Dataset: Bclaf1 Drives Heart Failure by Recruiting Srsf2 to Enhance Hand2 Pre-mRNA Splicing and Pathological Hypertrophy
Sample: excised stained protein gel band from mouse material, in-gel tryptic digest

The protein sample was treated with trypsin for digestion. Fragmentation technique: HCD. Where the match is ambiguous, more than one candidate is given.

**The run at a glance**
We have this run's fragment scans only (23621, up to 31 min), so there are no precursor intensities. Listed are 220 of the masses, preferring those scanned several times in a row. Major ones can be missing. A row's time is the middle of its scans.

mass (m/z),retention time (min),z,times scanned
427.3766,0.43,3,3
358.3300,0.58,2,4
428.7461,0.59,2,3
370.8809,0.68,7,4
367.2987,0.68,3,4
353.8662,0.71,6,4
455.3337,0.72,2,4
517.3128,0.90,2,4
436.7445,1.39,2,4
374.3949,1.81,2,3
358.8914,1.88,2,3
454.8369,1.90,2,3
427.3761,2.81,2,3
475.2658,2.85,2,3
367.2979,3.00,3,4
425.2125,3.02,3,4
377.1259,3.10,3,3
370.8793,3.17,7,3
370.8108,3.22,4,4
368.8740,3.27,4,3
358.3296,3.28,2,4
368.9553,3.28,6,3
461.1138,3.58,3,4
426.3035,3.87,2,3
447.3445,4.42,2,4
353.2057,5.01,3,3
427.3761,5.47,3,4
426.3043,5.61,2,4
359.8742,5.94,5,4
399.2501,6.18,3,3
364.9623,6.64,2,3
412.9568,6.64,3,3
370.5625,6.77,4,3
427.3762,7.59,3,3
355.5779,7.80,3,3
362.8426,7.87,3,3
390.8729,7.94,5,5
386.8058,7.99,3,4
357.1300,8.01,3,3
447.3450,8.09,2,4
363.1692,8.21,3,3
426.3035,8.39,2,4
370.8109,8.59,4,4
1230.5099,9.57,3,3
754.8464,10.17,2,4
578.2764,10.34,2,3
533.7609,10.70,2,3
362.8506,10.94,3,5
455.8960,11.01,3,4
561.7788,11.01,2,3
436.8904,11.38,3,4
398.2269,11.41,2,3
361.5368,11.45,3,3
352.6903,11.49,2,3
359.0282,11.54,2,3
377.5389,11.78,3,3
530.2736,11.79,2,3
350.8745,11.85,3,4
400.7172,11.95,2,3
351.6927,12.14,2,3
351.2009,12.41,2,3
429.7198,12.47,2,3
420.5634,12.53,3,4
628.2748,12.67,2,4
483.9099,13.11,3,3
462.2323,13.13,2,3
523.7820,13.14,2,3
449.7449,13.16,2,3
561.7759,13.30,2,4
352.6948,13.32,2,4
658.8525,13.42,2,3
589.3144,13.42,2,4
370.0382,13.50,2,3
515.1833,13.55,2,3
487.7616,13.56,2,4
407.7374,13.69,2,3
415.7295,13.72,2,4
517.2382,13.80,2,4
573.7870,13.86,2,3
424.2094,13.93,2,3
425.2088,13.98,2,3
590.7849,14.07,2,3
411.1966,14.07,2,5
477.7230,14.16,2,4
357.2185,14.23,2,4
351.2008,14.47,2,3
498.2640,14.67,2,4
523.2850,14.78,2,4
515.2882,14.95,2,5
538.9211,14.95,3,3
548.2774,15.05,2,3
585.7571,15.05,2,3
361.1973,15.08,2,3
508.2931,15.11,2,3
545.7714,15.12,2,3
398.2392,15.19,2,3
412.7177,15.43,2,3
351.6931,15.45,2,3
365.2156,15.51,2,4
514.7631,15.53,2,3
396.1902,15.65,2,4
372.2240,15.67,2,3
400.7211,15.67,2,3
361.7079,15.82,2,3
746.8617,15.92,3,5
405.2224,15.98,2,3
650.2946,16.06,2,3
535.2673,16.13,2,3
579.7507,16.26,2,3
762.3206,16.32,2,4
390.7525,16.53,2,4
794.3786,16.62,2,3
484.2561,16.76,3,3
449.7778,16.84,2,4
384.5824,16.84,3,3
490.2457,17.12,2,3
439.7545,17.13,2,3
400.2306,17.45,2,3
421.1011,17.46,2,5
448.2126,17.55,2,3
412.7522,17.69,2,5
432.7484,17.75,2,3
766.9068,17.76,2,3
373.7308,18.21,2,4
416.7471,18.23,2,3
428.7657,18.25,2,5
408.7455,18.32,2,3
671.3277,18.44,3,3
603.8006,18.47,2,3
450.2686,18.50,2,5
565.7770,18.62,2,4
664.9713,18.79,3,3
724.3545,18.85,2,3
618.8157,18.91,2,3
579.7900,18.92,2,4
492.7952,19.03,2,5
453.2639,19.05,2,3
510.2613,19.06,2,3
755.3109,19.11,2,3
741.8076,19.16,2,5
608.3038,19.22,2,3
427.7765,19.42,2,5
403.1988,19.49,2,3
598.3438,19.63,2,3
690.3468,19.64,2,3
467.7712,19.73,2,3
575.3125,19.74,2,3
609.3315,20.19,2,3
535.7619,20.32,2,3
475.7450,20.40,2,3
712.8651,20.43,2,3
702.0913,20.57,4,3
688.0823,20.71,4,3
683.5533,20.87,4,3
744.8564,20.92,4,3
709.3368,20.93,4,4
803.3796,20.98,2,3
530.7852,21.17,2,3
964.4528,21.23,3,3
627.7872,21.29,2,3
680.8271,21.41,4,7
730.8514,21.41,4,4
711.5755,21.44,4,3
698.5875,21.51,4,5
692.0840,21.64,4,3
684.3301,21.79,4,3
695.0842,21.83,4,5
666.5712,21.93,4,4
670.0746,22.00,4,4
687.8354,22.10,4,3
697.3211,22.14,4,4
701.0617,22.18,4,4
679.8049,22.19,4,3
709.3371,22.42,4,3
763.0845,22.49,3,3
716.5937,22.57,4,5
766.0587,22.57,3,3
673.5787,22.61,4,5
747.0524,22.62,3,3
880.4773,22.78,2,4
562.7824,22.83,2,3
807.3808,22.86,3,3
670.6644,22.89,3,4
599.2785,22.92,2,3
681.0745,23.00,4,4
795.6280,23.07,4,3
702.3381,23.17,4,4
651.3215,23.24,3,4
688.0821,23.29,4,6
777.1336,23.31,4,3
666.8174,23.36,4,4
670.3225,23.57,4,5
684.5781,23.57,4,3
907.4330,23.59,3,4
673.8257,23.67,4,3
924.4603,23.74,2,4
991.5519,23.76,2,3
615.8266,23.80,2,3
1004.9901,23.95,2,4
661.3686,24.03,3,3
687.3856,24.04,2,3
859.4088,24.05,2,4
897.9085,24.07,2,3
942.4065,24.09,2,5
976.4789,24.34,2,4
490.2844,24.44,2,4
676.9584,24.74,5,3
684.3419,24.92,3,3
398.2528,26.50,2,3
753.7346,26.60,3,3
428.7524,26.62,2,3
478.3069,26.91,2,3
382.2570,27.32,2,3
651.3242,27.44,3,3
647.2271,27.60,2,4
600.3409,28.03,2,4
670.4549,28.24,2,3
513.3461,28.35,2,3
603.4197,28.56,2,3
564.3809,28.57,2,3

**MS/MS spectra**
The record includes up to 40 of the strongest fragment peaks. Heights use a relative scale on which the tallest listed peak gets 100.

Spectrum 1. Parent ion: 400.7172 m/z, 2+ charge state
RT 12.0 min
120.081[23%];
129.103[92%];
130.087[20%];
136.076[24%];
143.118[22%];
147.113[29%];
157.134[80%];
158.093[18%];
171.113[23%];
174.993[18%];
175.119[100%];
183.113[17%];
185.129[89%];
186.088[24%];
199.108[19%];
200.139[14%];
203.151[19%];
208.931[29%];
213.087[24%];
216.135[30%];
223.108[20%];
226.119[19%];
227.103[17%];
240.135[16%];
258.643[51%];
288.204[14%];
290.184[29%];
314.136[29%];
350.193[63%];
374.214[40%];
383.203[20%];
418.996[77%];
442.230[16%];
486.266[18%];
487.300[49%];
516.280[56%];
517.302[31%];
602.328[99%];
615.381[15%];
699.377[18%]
Call: TPDIAQR
Match probability: 99%
Alternatives: none close
Fragment ions: 175.119 (y(1)+), 374.214 (y(3)+), 487.300 (y(4)+), 602.328 (y(5)+), 699.377 (y(6)+), 350.193 (y(6)++), 199.108 (b(2)+), 314.136 (b(3)+), 158.093 (y(1)-NH3+), 171.113 (a(2)+)

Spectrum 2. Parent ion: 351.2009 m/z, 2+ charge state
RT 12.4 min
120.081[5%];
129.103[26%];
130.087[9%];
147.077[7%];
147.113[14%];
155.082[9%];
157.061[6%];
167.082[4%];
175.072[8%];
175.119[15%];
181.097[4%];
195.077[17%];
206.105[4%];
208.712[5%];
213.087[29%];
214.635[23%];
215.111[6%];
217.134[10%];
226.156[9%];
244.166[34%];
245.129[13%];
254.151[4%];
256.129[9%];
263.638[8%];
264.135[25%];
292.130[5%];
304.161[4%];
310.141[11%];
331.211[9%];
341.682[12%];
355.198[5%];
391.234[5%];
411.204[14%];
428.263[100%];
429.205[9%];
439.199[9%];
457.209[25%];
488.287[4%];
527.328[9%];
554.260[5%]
Call: SSVPGVR
Match probability: 90%
Alternatives: none close
Fragment ions: 175.119 (y(1)+), 331.211 (y(3)+), 428.263 (y(4)+), 214.635 (y(4)++), 527.328 (y(5)+), 175.072 (b(2)+), 157.061 (b(2)-H2O+), 256.129 (b(3)-H2O+), 147.077 (a(2)+), 254.151 (internal-VPG)

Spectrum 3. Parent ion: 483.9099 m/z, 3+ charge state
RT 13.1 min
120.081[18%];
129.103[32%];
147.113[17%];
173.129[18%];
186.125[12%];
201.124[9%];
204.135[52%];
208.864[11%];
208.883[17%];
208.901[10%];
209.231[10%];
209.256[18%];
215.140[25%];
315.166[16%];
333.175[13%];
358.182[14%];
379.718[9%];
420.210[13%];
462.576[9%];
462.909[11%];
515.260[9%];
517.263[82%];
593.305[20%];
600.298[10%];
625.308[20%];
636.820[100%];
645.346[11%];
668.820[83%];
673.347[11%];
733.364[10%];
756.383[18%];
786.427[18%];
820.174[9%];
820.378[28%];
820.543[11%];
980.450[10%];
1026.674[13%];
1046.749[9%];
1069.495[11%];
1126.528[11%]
Call: ISNRPAFM(+15.99)PSEGK
Match probability: 99%
Alternatives: none close
Fragment ions: 147.113 (y(1)+), 204.135 (y(2)+), 333.175 (y(3)+), 420.210 (y(4)+), 517.263 (y(5)+), 625.308 (y(11)++), 668.820 (y(12)++), 201.124 (b(2)+), 315.166 (b(3)+), 786.427 (b(7)+), 129.103 (y(1)-H2O+), 186.125 (y(2)-H2O+), 600.298 (y(6)-CH4SO+), 593.305 (y(11)-CH4SO++), 636.820 (y(12)-CH4SO++), 173.129 (a(2)+), 462.576 (precursor-CH4SO+++), 358.182 (internal-SNR), 120.081 (immonium F), 462.909 (precursor-CH4SO+++ iso1)

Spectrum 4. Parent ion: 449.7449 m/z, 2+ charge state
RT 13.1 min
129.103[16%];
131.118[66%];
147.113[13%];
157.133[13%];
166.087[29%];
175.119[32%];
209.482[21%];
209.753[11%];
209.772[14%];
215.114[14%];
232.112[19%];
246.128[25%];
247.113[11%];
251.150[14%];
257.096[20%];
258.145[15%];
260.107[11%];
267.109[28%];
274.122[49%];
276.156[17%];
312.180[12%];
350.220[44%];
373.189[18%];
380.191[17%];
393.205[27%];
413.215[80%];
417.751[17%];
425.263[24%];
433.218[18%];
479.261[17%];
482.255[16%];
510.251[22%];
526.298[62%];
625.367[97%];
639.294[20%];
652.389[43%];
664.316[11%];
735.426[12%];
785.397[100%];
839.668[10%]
Call: LC(+57.02)VLHEK
Match probability: 99%
Alternatives: none close
Fragment ions: 147.113 (y(1)+), 276.156 (y(2)+), 413.215 (y(3)+), 526.298 (y(4)+), 625.367 (y(5)+), 785.397 (y(6)+), 393.205 (y(6)++), 274.122 (b(2)+), 373.189 (b(3)+), 129.103 (y(1)-H2O+), 258.145 (y(2)-H2O+), 246.128 (a(2)+), 232.112 (internal-C(+57.02)V-CO), 251.150 (internal-LH), 260.107 (internal-C(+57.02)V), 267.109 (internal-HE), 350.220 (internal-VLH), 380.191 (internal-LHE), 479.261 (internal-VLHE), 510.251 (internal-C(+57.02)VLH)

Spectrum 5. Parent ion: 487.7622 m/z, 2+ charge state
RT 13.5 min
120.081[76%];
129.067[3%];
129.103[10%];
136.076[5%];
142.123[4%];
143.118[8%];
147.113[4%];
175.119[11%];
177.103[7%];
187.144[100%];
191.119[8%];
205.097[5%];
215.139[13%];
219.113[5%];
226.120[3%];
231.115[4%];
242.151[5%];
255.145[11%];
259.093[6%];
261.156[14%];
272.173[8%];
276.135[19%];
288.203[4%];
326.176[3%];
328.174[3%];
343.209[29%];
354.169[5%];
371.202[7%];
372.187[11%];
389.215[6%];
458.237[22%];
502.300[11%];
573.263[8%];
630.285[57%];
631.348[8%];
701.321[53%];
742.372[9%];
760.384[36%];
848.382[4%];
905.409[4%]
Call: TIEELQNK
Match probability: 99%
Alternatives: none close
Fragment ions: 147.113 (y(1)+), 261.156 (y(2)+), 389.215 (y(3)+), 502.300 (y(4)+), 631.348 (y(5)+), 760.384 (y(6)+), 215.139 (b(2)+), 129.103 (y(1)-H2O+), 371.202 (y(3)-H2O+), 372.187 (y(3)-NH3+), 742.372 (y(6)-H2O+), 187.144 (a(2)+)

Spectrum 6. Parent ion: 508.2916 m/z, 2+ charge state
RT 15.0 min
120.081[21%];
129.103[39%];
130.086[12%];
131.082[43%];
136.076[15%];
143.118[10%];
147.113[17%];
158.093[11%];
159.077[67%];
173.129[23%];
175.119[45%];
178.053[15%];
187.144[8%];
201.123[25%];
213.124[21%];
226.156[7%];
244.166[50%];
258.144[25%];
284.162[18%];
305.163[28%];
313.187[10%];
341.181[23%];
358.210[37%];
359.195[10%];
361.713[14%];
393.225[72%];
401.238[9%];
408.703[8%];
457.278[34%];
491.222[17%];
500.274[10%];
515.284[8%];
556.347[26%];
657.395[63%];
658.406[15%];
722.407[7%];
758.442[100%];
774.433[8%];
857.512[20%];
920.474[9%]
Call: SAVTTVVNPK
Match probability: 99%
Alternatives: none close
Fragment ions: 147.113 (y(1)+), 244.166 (y(2)+), 358.210 (y(3)+), 457.278 (y(4)+), 556.347 (y(5)+), 657.395 (y(6)+), 758.442 (y(7)+), 857.512 (y(8)+), 159.077 (b(2)+), 258.144 (b(3)+), 359.195 (b(4)+), 129.103 (y(1)-H2O+), 130.086 (y(1)-NH3+), 226.156 (y(2)-H2O+), 341.181 (b(4)-H2O+), 131.082 (a(2)+), 173.129 (internal-VT-CO), 201.123 (internal-VT), 313.187 (internal-VVN), 401.238 (internal-VTTV)

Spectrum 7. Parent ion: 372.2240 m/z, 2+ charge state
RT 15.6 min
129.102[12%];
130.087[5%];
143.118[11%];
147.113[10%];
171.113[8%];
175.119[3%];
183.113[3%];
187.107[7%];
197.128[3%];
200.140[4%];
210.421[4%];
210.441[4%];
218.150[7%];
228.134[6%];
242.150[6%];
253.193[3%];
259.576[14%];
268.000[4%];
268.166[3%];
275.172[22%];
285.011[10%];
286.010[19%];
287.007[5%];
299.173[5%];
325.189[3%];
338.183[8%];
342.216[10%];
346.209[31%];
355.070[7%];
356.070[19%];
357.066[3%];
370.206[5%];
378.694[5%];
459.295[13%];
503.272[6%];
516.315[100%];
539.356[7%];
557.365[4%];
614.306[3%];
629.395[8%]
Call: GGLGLAGAK
Match probability: 99%
Alternatives: none close
Fragment ions: 147.113 (y(1)+), 218.150 (y(2)+), 275.172 (y(3)+), 346.209 (y(4)+), 459.295 (y(5)+), 516.315 (y(6)+), 629.395 (y(7)+), 228.134 (b(3)+), 129.102 (y(1)-H2O+), 130.087 (y(1)-NH3+), 200.140 (a(3)+), 143.118 (internal-GL-CO), 171.113 (internal-GL), 242.150 (internal-GLA), 299.173 (internal-GLAG)

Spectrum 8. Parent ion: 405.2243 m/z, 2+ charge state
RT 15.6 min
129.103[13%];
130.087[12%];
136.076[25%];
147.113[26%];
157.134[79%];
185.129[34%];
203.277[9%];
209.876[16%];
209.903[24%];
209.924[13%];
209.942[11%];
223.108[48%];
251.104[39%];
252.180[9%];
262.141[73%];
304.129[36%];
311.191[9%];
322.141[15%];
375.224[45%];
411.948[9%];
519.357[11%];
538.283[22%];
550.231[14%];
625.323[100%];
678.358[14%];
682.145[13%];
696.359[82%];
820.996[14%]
Call: LASYLDK
Match probability: 99%
Alternatives: none close
Fragment ions: 147.113 (y(1)+), 262.141 (y(2)+), 375.224 (y(3)+), 538.283 (y(4)+), 625.323 (y(5)+), 696.359 (y(6)+), 185.129 (b(2)+), 129.103 (y(1)-H2O+), 130.087 (y(1)-NH3+), 157.134 (a(2)+), 223.108 (internal-SY-CO), 251.104 (internal-SY), 304.129 (internal-ASY-H2O), 322.141 (internal-ASY), 136.076 (immonium Y)

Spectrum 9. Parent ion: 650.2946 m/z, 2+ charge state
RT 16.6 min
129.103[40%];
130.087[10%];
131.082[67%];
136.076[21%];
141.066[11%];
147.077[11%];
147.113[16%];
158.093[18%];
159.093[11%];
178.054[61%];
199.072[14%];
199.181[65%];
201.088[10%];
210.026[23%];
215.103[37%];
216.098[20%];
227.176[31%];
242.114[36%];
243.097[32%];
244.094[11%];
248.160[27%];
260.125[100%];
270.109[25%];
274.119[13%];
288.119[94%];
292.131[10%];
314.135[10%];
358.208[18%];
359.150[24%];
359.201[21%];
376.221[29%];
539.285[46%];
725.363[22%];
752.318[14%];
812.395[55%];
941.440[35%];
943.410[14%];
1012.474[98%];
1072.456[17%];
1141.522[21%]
Call: (+57.02)-TEAESWYQTK
Match probability: 80%
Alternatives: anything else [20%]
Fragment ions: 147.113 (y(1)+), 248.160 (y(2)+), 376.221 (y(3)+), 539.285 (y(4)+), 725.363 (y(5)+), 812.395 (y(6)+), 941.440 (y(7)+), 1012.474 (y(8)+), 1141.522 (y(9)+), 288.119 (b(2)+), 129.103 (y(1)-H2O+), 130.087 (y(1)-NH3+), 358.208 (y(3)-H2O+), 270.109 (b(2)-H2O+), 131.082 (a(1)+), 260.125 (a(2)+), 201.088 (internal-EA), 274.119 (internal-SW), 292.131 (internal-YQ), 136.076 (immonium Y), 159.093 (immonium W)

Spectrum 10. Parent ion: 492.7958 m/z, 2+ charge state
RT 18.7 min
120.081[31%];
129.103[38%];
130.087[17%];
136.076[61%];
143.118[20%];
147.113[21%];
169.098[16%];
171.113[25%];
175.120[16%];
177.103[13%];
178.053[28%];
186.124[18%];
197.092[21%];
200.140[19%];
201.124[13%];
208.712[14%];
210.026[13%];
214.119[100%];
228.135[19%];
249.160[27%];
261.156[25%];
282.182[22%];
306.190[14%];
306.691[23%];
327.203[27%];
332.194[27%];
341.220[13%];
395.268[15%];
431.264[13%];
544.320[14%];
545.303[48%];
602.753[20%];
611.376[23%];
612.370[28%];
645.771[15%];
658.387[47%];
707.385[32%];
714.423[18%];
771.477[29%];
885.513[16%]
Call: VNIINVANK
Match probability: 99%
Alternatives: none close
Fragment ions: 147.113 (y(1)+), 261.156 (y(2)+), 332.194 (y(3)+), 431.264 (y(4)+), 545.303 (y(5)+), 658.387 (y(6)+), 771.477 (y(7)+), 885.513 (y(8)+), 214.119 (b(2)+), 327.203 (b(3)+), 129.103 (y(1)-H2O+), 130.087 (y(1)-NH3+), 197.092 (b(2)-NH3+), 186.124 (a(2)+), 143.118 (internal-VA-CO), 171.113 (internal-VA), 200.140 (internal-NI-CO), 228.135 (internal-NI), 341.220 (internal-NII)

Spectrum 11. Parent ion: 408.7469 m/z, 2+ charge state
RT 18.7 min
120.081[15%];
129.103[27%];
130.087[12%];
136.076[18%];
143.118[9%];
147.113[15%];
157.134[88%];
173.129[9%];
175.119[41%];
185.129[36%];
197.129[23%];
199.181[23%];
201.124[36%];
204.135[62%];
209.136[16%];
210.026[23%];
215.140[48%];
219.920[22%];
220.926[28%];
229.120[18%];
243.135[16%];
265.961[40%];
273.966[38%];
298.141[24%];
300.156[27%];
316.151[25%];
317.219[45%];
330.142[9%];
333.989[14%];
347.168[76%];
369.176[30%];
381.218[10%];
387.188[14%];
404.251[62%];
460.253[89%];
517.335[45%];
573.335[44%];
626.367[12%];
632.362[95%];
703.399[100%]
Call: LADISLGK
Match probability: 99%
Alternatives: none close
Fragment ions: 147.113 (y(1)+), 204.135 (y(2)+), 317.219 (y(3)+), 404.251 (y(4)+), 517.335 (y(5)+), 632.362 (y(6)+), 703.399 (y(7)+), 185.129 (b(2)+), 300.156 (b(3)+), 129.103 (y(1)-H2O+), 130.087 (y(1)-NH3+), 157.134 (a(2)+), 173.129 (internal-IS-CO), 201.124 (internal-IS), 229.120 (internal-DI), 298.141 (internal-DIS-H2O), 316.151 (internal-DIS), 387.188 (internal-ADIS)

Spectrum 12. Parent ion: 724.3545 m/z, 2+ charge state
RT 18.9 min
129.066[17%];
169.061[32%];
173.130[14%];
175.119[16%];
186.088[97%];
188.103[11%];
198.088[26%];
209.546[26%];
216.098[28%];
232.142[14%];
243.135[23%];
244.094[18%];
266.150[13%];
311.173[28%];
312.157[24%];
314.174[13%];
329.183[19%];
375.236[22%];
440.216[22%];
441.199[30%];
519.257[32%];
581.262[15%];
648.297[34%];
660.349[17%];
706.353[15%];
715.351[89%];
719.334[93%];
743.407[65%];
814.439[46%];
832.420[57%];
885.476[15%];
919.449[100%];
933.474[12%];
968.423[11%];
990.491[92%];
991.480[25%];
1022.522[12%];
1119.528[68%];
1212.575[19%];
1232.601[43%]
Call: QSLEASLAETE(+57.02)GR
Match probability: 70%
Alternatives: anything else [30%]
Fragment ions: 175.119 (y(1)+), 232.142 (y(2)+), 519.257 (y(4)+), 648.297 (y(5)+), 719.334 (y(6)+), 832.420 (y(7)+), 919.449 (y(8)+), 990.491 (y(9)+), 1119.528 (y(10)+), 1232.601 (y(11)+), 216.098 (b(2)+), 329.183 (b(3)+), 198.088 (b(2)-H2O+), 311.173 (b(3)-H2O+), 312.157 (b(3)-NH3+), 440.216 (b(4)-H2O+), 441.199 (b(4)-NH3+), 188.103 (a(2)+), 715.351 (precursor-H2O++), 243.135 (internal-LE), 244.094 (internal-E(+57.02)G), 314.174 (internal-LEA)

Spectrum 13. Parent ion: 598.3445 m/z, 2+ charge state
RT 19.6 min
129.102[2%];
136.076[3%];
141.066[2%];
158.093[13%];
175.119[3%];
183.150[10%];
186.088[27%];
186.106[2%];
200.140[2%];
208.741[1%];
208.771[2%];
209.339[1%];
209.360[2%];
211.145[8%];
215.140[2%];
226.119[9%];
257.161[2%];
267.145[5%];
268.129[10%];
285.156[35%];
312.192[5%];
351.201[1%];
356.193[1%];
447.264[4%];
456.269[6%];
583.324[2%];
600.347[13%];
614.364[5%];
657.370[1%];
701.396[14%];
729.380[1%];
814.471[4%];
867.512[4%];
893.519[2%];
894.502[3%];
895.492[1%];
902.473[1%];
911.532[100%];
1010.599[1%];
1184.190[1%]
Call: NAVPITPTLNR
Match probability: 99%
Alternatives: none close
Fragment ions: 175.119 (y(1)+), 600.347 (y(5)+), 701.396 (y(6)+), 351.201 (y(6)++), 814.471 (y(7)+), 911.532 (y(8)+), 456.269 (y(8)++), 1010.599 (y(9)+), 186.088 (b(2)+), 285.156 (b(3)+), 583.324 (y(5)-NH3+), 893.519 (y(8)-H2O+), 894.502 (y(8)-NH3+), 447.264 (y(8)-H2O++), 267.145 (b(3)-H2O+), 268.129 (b(3)-NH3+), 158.093 (a(2)+), 257.161 (a(3)+), 183.150 (internal-PI-CO), 211.145 (internal-PI), 215.140 (internal-IT), 312.192 (internal-PIT)

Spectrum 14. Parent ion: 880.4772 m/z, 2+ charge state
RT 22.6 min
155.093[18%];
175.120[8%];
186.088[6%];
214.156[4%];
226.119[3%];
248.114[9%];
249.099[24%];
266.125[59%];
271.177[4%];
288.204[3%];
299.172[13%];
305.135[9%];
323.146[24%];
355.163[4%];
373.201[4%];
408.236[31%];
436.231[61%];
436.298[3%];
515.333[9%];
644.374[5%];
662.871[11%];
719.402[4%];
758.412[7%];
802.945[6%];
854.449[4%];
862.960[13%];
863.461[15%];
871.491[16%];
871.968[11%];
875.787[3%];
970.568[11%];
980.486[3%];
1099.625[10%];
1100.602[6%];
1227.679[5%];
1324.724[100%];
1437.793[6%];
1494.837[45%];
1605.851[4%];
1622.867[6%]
Call: HQGLPQEVLNENLLR
Match probability: 99%
Alternatives: none close
Fragment ions: 175.120 (y(1)+), 288.204 (y(2)+), 515.333 (y(4)+), 644.374 (y(5)+), 758.412 (y(6)+), 871.491 (y(7)+), 970.568 (y(8)+), 1099.625 (y(9)+), 1227.679 (y(10)+), 1324.724 (y(11)+), 662.871 (y(11)++), 1437.793 (y(12)+), 719.402 (y(12)++), 1494.837 (y(13)+), 1622.867 (y(14)+), 266.125 (b(2)+), 323.146 (b(3)+), 436.231 (b(4)+), 271.177 (y(2)-NH3+), 1605.851 (y(14)-NH3+), 802.945 (y(14)-H2O++), 248.114 (b(2)-H2O+), 249.099 (b(2)-NH3+), 305.135 (b(3)-H2O+), 408.236 (a(4)+), 871.968 (precursor-NH3++), 186.088 (internal-QG), 226.119 (internal-PQ), 299.172 (internal-QGL), 355.163 (internal-PQE)

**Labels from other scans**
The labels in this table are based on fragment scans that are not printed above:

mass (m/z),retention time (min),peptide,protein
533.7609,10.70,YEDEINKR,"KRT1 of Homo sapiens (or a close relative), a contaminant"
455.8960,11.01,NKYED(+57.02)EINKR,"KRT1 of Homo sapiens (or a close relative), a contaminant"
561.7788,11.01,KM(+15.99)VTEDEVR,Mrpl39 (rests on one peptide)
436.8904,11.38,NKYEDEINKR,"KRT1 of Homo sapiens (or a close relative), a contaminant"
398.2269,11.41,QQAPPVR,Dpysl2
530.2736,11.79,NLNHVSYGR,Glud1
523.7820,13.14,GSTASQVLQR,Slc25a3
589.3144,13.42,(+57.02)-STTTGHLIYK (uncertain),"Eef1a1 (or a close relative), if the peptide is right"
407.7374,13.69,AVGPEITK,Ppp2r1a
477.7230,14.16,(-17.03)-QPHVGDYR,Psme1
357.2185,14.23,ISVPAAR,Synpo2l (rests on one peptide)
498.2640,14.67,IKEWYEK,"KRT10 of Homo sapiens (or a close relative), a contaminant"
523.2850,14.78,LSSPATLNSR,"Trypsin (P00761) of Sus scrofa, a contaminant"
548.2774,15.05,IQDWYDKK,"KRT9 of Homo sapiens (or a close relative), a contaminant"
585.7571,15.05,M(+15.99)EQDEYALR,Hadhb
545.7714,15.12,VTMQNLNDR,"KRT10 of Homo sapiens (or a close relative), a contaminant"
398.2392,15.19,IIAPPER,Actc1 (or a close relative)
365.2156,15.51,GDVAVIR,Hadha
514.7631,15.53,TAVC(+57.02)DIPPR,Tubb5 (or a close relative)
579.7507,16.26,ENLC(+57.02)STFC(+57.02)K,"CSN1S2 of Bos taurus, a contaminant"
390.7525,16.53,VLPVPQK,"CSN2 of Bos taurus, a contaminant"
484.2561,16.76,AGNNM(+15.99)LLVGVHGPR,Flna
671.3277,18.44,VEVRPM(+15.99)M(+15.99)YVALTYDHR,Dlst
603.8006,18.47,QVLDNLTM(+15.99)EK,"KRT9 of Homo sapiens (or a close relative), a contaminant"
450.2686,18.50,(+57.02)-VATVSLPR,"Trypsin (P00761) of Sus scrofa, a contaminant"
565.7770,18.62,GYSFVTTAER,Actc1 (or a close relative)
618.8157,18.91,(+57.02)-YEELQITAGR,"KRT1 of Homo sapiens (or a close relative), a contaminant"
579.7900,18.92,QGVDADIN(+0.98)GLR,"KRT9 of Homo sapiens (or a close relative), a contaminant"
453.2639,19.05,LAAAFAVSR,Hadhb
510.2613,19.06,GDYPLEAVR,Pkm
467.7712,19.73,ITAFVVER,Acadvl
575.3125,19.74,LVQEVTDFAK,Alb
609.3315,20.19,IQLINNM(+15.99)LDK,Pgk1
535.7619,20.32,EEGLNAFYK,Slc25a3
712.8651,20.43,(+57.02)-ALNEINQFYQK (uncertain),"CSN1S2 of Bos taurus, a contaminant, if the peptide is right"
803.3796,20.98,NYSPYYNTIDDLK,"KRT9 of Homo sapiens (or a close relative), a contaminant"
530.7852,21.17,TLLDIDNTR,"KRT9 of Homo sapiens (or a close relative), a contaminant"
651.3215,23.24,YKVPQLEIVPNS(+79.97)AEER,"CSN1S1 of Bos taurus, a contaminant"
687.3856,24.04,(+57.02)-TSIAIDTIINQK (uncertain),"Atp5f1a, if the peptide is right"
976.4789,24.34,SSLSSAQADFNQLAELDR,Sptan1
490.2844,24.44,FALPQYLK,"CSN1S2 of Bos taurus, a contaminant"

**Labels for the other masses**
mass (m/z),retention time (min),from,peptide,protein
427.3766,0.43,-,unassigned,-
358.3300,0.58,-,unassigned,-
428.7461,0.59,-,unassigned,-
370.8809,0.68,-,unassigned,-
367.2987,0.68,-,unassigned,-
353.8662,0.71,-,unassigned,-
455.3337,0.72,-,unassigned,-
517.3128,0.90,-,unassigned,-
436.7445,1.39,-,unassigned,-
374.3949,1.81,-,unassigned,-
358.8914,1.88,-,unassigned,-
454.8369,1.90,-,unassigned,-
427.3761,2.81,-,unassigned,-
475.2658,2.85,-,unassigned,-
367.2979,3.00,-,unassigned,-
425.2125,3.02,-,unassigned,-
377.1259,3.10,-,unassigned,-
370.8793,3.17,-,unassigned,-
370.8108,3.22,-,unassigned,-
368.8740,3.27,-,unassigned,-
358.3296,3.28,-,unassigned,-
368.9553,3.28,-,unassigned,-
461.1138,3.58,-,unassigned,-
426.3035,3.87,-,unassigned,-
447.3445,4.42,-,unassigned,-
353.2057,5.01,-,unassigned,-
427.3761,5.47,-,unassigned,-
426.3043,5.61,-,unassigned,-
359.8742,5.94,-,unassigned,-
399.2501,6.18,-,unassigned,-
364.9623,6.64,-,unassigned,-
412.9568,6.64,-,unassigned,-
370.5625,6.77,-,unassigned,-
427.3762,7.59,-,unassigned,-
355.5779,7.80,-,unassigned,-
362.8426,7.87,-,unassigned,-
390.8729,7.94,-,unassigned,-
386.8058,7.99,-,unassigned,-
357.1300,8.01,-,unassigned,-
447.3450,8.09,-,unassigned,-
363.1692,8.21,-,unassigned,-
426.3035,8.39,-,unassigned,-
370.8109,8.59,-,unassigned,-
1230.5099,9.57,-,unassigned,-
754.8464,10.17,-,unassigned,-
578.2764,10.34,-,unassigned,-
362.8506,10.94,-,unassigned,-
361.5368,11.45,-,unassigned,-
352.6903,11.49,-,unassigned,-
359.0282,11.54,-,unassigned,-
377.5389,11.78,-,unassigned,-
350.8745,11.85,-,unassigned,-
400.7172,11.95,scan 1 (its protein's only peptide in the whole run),TPDIAQR,Stk39 (rests on one peptide)
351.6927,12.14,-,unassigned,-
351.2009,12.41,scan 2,SSVPGVR,Vim
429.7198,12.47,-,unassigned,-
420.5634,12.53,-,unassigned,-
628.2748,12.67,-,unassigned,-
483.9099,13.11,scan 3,ISNRPAFM(+15.99)PSEGK,Actn2
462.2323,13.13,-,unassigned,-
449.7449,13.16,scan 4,LC(+57.02)VLHEK,"ALB of Bos taurus, a contaminant"
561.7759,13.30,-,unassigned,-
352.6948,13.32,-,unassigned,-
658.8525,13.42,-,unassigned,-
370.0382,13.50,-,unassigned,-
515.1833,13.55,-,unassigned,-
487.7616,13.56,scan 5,TIEELQNK,"KRT17 of Homo sapiens (or a close relative), a contaminant"
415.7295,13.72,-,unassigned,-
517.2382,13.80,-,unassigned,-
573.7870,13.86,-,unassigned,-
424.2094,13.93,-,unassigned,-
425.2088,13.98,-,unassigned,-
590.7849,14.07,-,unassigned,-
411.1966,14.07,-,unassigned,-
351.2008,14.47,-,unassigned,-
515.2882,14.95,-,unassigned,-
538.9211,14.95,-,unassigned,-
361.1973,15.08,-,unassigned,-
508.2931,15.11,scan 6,SAVTTVVNPK,Itgb1
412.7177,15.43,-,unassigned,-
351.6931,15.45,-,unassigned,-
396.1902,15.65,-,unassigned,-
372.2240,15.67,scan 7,GGLGLAGAK,Uqcrc2
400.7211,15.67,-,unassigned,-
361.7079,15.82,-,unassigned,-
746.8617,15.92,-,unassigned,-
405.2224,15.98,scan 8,LASYLDK,"KRT9 of Homo sapiens (or a close relative), a contaminant"
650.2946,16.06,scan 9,(+57.02)-TEAESWYQTK (uncertain),"KRT5 of Homo sapiens (or a close relative), a contaminant, if the peptide is right"
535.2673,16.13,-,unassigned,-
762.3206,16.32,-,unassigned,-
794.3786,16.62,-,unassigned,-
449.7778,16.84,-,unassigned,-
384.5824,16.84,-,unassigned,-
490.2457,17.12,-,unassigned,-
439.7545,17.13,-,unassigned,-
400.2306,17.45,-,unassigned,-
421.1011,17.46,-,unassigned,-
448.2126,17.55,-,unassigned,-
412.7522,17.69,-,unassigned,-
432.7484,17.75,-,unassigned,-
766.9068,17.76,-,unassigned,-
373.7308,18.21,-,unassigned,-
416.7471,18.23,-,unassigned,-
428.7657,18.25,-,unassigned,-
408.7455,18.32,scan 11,LADISLGK,"DSG1 of Homo sapiens (or a close relative), a contaminant"
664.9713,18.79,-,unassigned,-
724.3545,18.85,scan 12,QSLEASLAETE(+57.02)GR (uncertain),"KRT10 of Homo sapiens (or a close relative), a contaminant, if the peptide is right"
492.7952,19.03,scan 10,VNIINVANK,Eif2a
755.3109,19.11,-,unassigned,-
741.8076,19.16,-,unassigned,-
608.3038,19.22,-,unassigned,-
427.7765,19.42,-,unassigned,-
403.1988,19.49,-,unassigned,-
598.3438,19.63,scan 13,NAVPITPTLNR,"CSN1S2 of Bos taurus, a contaminant"
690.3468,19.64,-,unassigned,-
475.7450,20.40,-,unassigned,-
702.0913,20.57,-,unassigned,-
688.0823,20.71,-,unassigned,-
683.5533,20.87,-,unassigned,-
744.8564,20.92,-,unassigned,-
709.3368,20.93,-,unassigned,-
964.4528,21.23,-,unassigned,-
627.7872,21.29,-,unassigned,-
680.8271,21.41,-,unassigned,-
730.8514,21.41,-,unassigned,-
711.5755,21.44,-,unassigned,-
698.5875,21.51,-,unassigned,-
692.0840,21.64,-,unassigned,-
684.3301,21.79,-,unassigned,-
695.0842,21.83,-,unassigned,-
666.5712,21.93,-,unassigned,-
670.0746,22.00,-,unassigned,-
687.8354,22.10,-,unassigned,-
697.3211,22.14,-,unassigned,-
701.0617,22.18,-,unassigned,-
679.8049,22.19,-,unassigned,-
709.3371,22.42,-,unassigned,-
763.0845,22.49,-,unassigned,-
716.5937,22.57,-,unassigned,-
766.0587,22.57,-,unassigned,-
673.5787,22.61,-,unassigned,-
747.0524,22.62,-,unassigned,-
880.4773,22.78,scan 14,HQGLPQEVLNENLLR,"CSN1S1 of Bos taurus, a contaminant"
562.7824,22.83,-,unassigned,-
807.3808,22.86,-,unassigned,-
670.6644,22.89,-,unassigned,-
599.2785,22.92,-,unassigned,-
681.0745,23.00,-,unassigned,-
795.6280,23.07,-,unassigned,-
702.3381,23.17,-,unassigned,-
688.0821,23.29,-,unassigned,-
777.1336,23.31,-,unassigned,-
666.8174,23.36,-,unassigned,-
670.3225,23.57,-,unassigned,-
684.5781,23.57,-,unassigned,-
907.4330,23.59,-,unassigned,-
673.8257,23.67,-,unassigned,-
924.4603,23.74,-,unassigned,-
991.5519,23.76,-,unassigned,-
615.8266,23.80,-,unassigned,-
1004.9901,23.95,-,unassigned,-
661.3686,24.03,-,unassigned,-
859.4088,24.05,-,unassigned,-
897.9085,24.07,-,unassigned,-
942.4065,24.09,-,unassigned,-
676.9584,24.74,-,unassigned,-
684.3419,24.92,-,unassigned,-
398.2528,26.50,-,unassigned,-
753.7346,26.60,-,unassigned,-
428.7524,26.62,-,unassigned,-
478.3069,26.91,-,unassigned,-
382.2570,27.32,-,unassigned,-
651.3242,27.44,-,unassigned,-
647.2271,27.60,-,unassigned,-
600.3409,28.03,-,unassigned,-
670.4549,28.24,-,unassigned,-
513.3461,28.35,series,"likely a PEG-type polymer or detergent, in a series with steps of C2H4O",-
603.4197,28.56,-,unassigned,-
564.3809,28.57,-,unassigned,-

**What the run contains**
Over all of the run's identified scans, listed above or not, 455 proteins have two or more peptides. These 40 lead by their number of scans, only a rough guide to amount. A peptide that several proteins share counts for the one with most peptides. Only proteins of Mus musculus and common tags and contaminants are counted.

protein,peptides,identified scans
"Keratin, type II cytoskeletal 1 (KRT1, P04264, Homo sapiens), a common contaminant",110,202
"Keratin, type I cytoskeletal 9 (KRT9, P35527, Homo sapiens), a common contaminant",71,120
"Actin, alpha cardiac muscle 1 (Actc1, P68033) (or a close relative)",51,108
"Keratin, type I cytoskeletal 10 (KRT10, P13645, Homo sapiens), a common contaminant",62,101
"Keratin, type II cytoskeletal 2 epidermal (KRT2, P35908, Homo sapiens), a common contaminant",60,74
"Keratin, type I cytoskeletal 14 (KRT14, P02533, Homo sapiens), a common contaminant",40,57
"Trypsin (P00761, Sus scrofa), a common contaminant",16,56
"Alpha-actinin-2 (Actn2, Q9JI91)",48,55
"Albumin (ALB, P02769, Bos taurus), a common contaminant",39,51
"Keratin, type II cytoskeletal 5 (KRT5, P13647, Homo sapiens), a common contaminant",41,50
"Heat shock cognate 71 kDa protein (Hspa8, P63017)",34,46
"Trifunctional enzyme subunit beta, mitochondrial (Hadhb, Q99JY0)",31,46
"Alpha-S1-casein (CSN1S1, P02662, Bos taurus), a common contaminant",16,45
"Alpha-S2-casein (CSN1S2, P02663, Bos taurus), a common contaminant",22,40
"ATP synthase F(1) complex subunit alpha, mitochondrial (Atp5f1a, Q03265)",24,39
"Desmoplakin (Dsp, E9Q557)",37,38
"Trifunctional enzyme subunit alpha, mitochondrial (Hadha, Q8BMS1)",31,38
"Endoplasmic reticulum chaperone BiP (Hspa5, P20029)",31,38
"Isocitrate dehydrogenase [NADP], mitochondrial (Idh2, P54071)",25,38
"ATP synthase F(1) complex catalytic subunit beta, mitochondrial (Atp5f1b, P56480)",23,36
"Alpha-actinin-4 (Actn4, P57780)",27,32
"Pyruvate kinase PKM (Pkm, P52480)",24,32
"Junction plakoglobin (Jup, Q02257)",23,31
"Very long-chain specific acyl-CoA dehydrogenase, mitochondrial (Acadvl, P50544)",28,30
"Bcl-2-associated transcription factor 1 (Bclaf1, Q8K019)",25,30
"Stress-70 protein, mitochondrial (Hspa9, P38647)",24,30
"Hornerin (HRNR, Q86YZ3, Homo sapiens), a common contaminant",21,30
"Cytochrome b-c1 complex subunit 2, mitochondrial (Uqcrc2, Q9DB77)",19,30
"NADH-ubiquinone oxidoreductase 75 kDa subunit, mitochondrial (Ndufs1, Q91VD9)",24,29
"MICOS complex subunit Mic60 (Immt, Q8CAQ8)",26,27
"Cytoskeleton-associated protein 4 (Ckap4, Q8BMK4)",25,27
"Long-chain specific acyl-CoA dehydrogenase, mitochondrial (Acadl, P51174)",22,27
"Clathrin heavy chain 1 (Cltc, Q68FD5)",24,26
"Thyroid hormone receptor-associated protein 3 (Thrap3, Q569Z6)",23,26
"Transitional endoplasmic reticulum ATPase (Vcp, Q01853)",25,25
"Albumin (ALB, P02768, Homo sapiens), a common contaminant",23,25
"Nucleolin (Ncl, P09405)",22,25
"Elongation factor 1-alpha 1 (Eef1a1, P10126)",19,25
"Heat shock protein HSP 90-beta (Hsp90ab1, P11499)",21,24
"Succinate dehydrogenase [ubiquinone] flavoprotein subunit, mitochondrial (Sdha, Q8K2B3)",22,23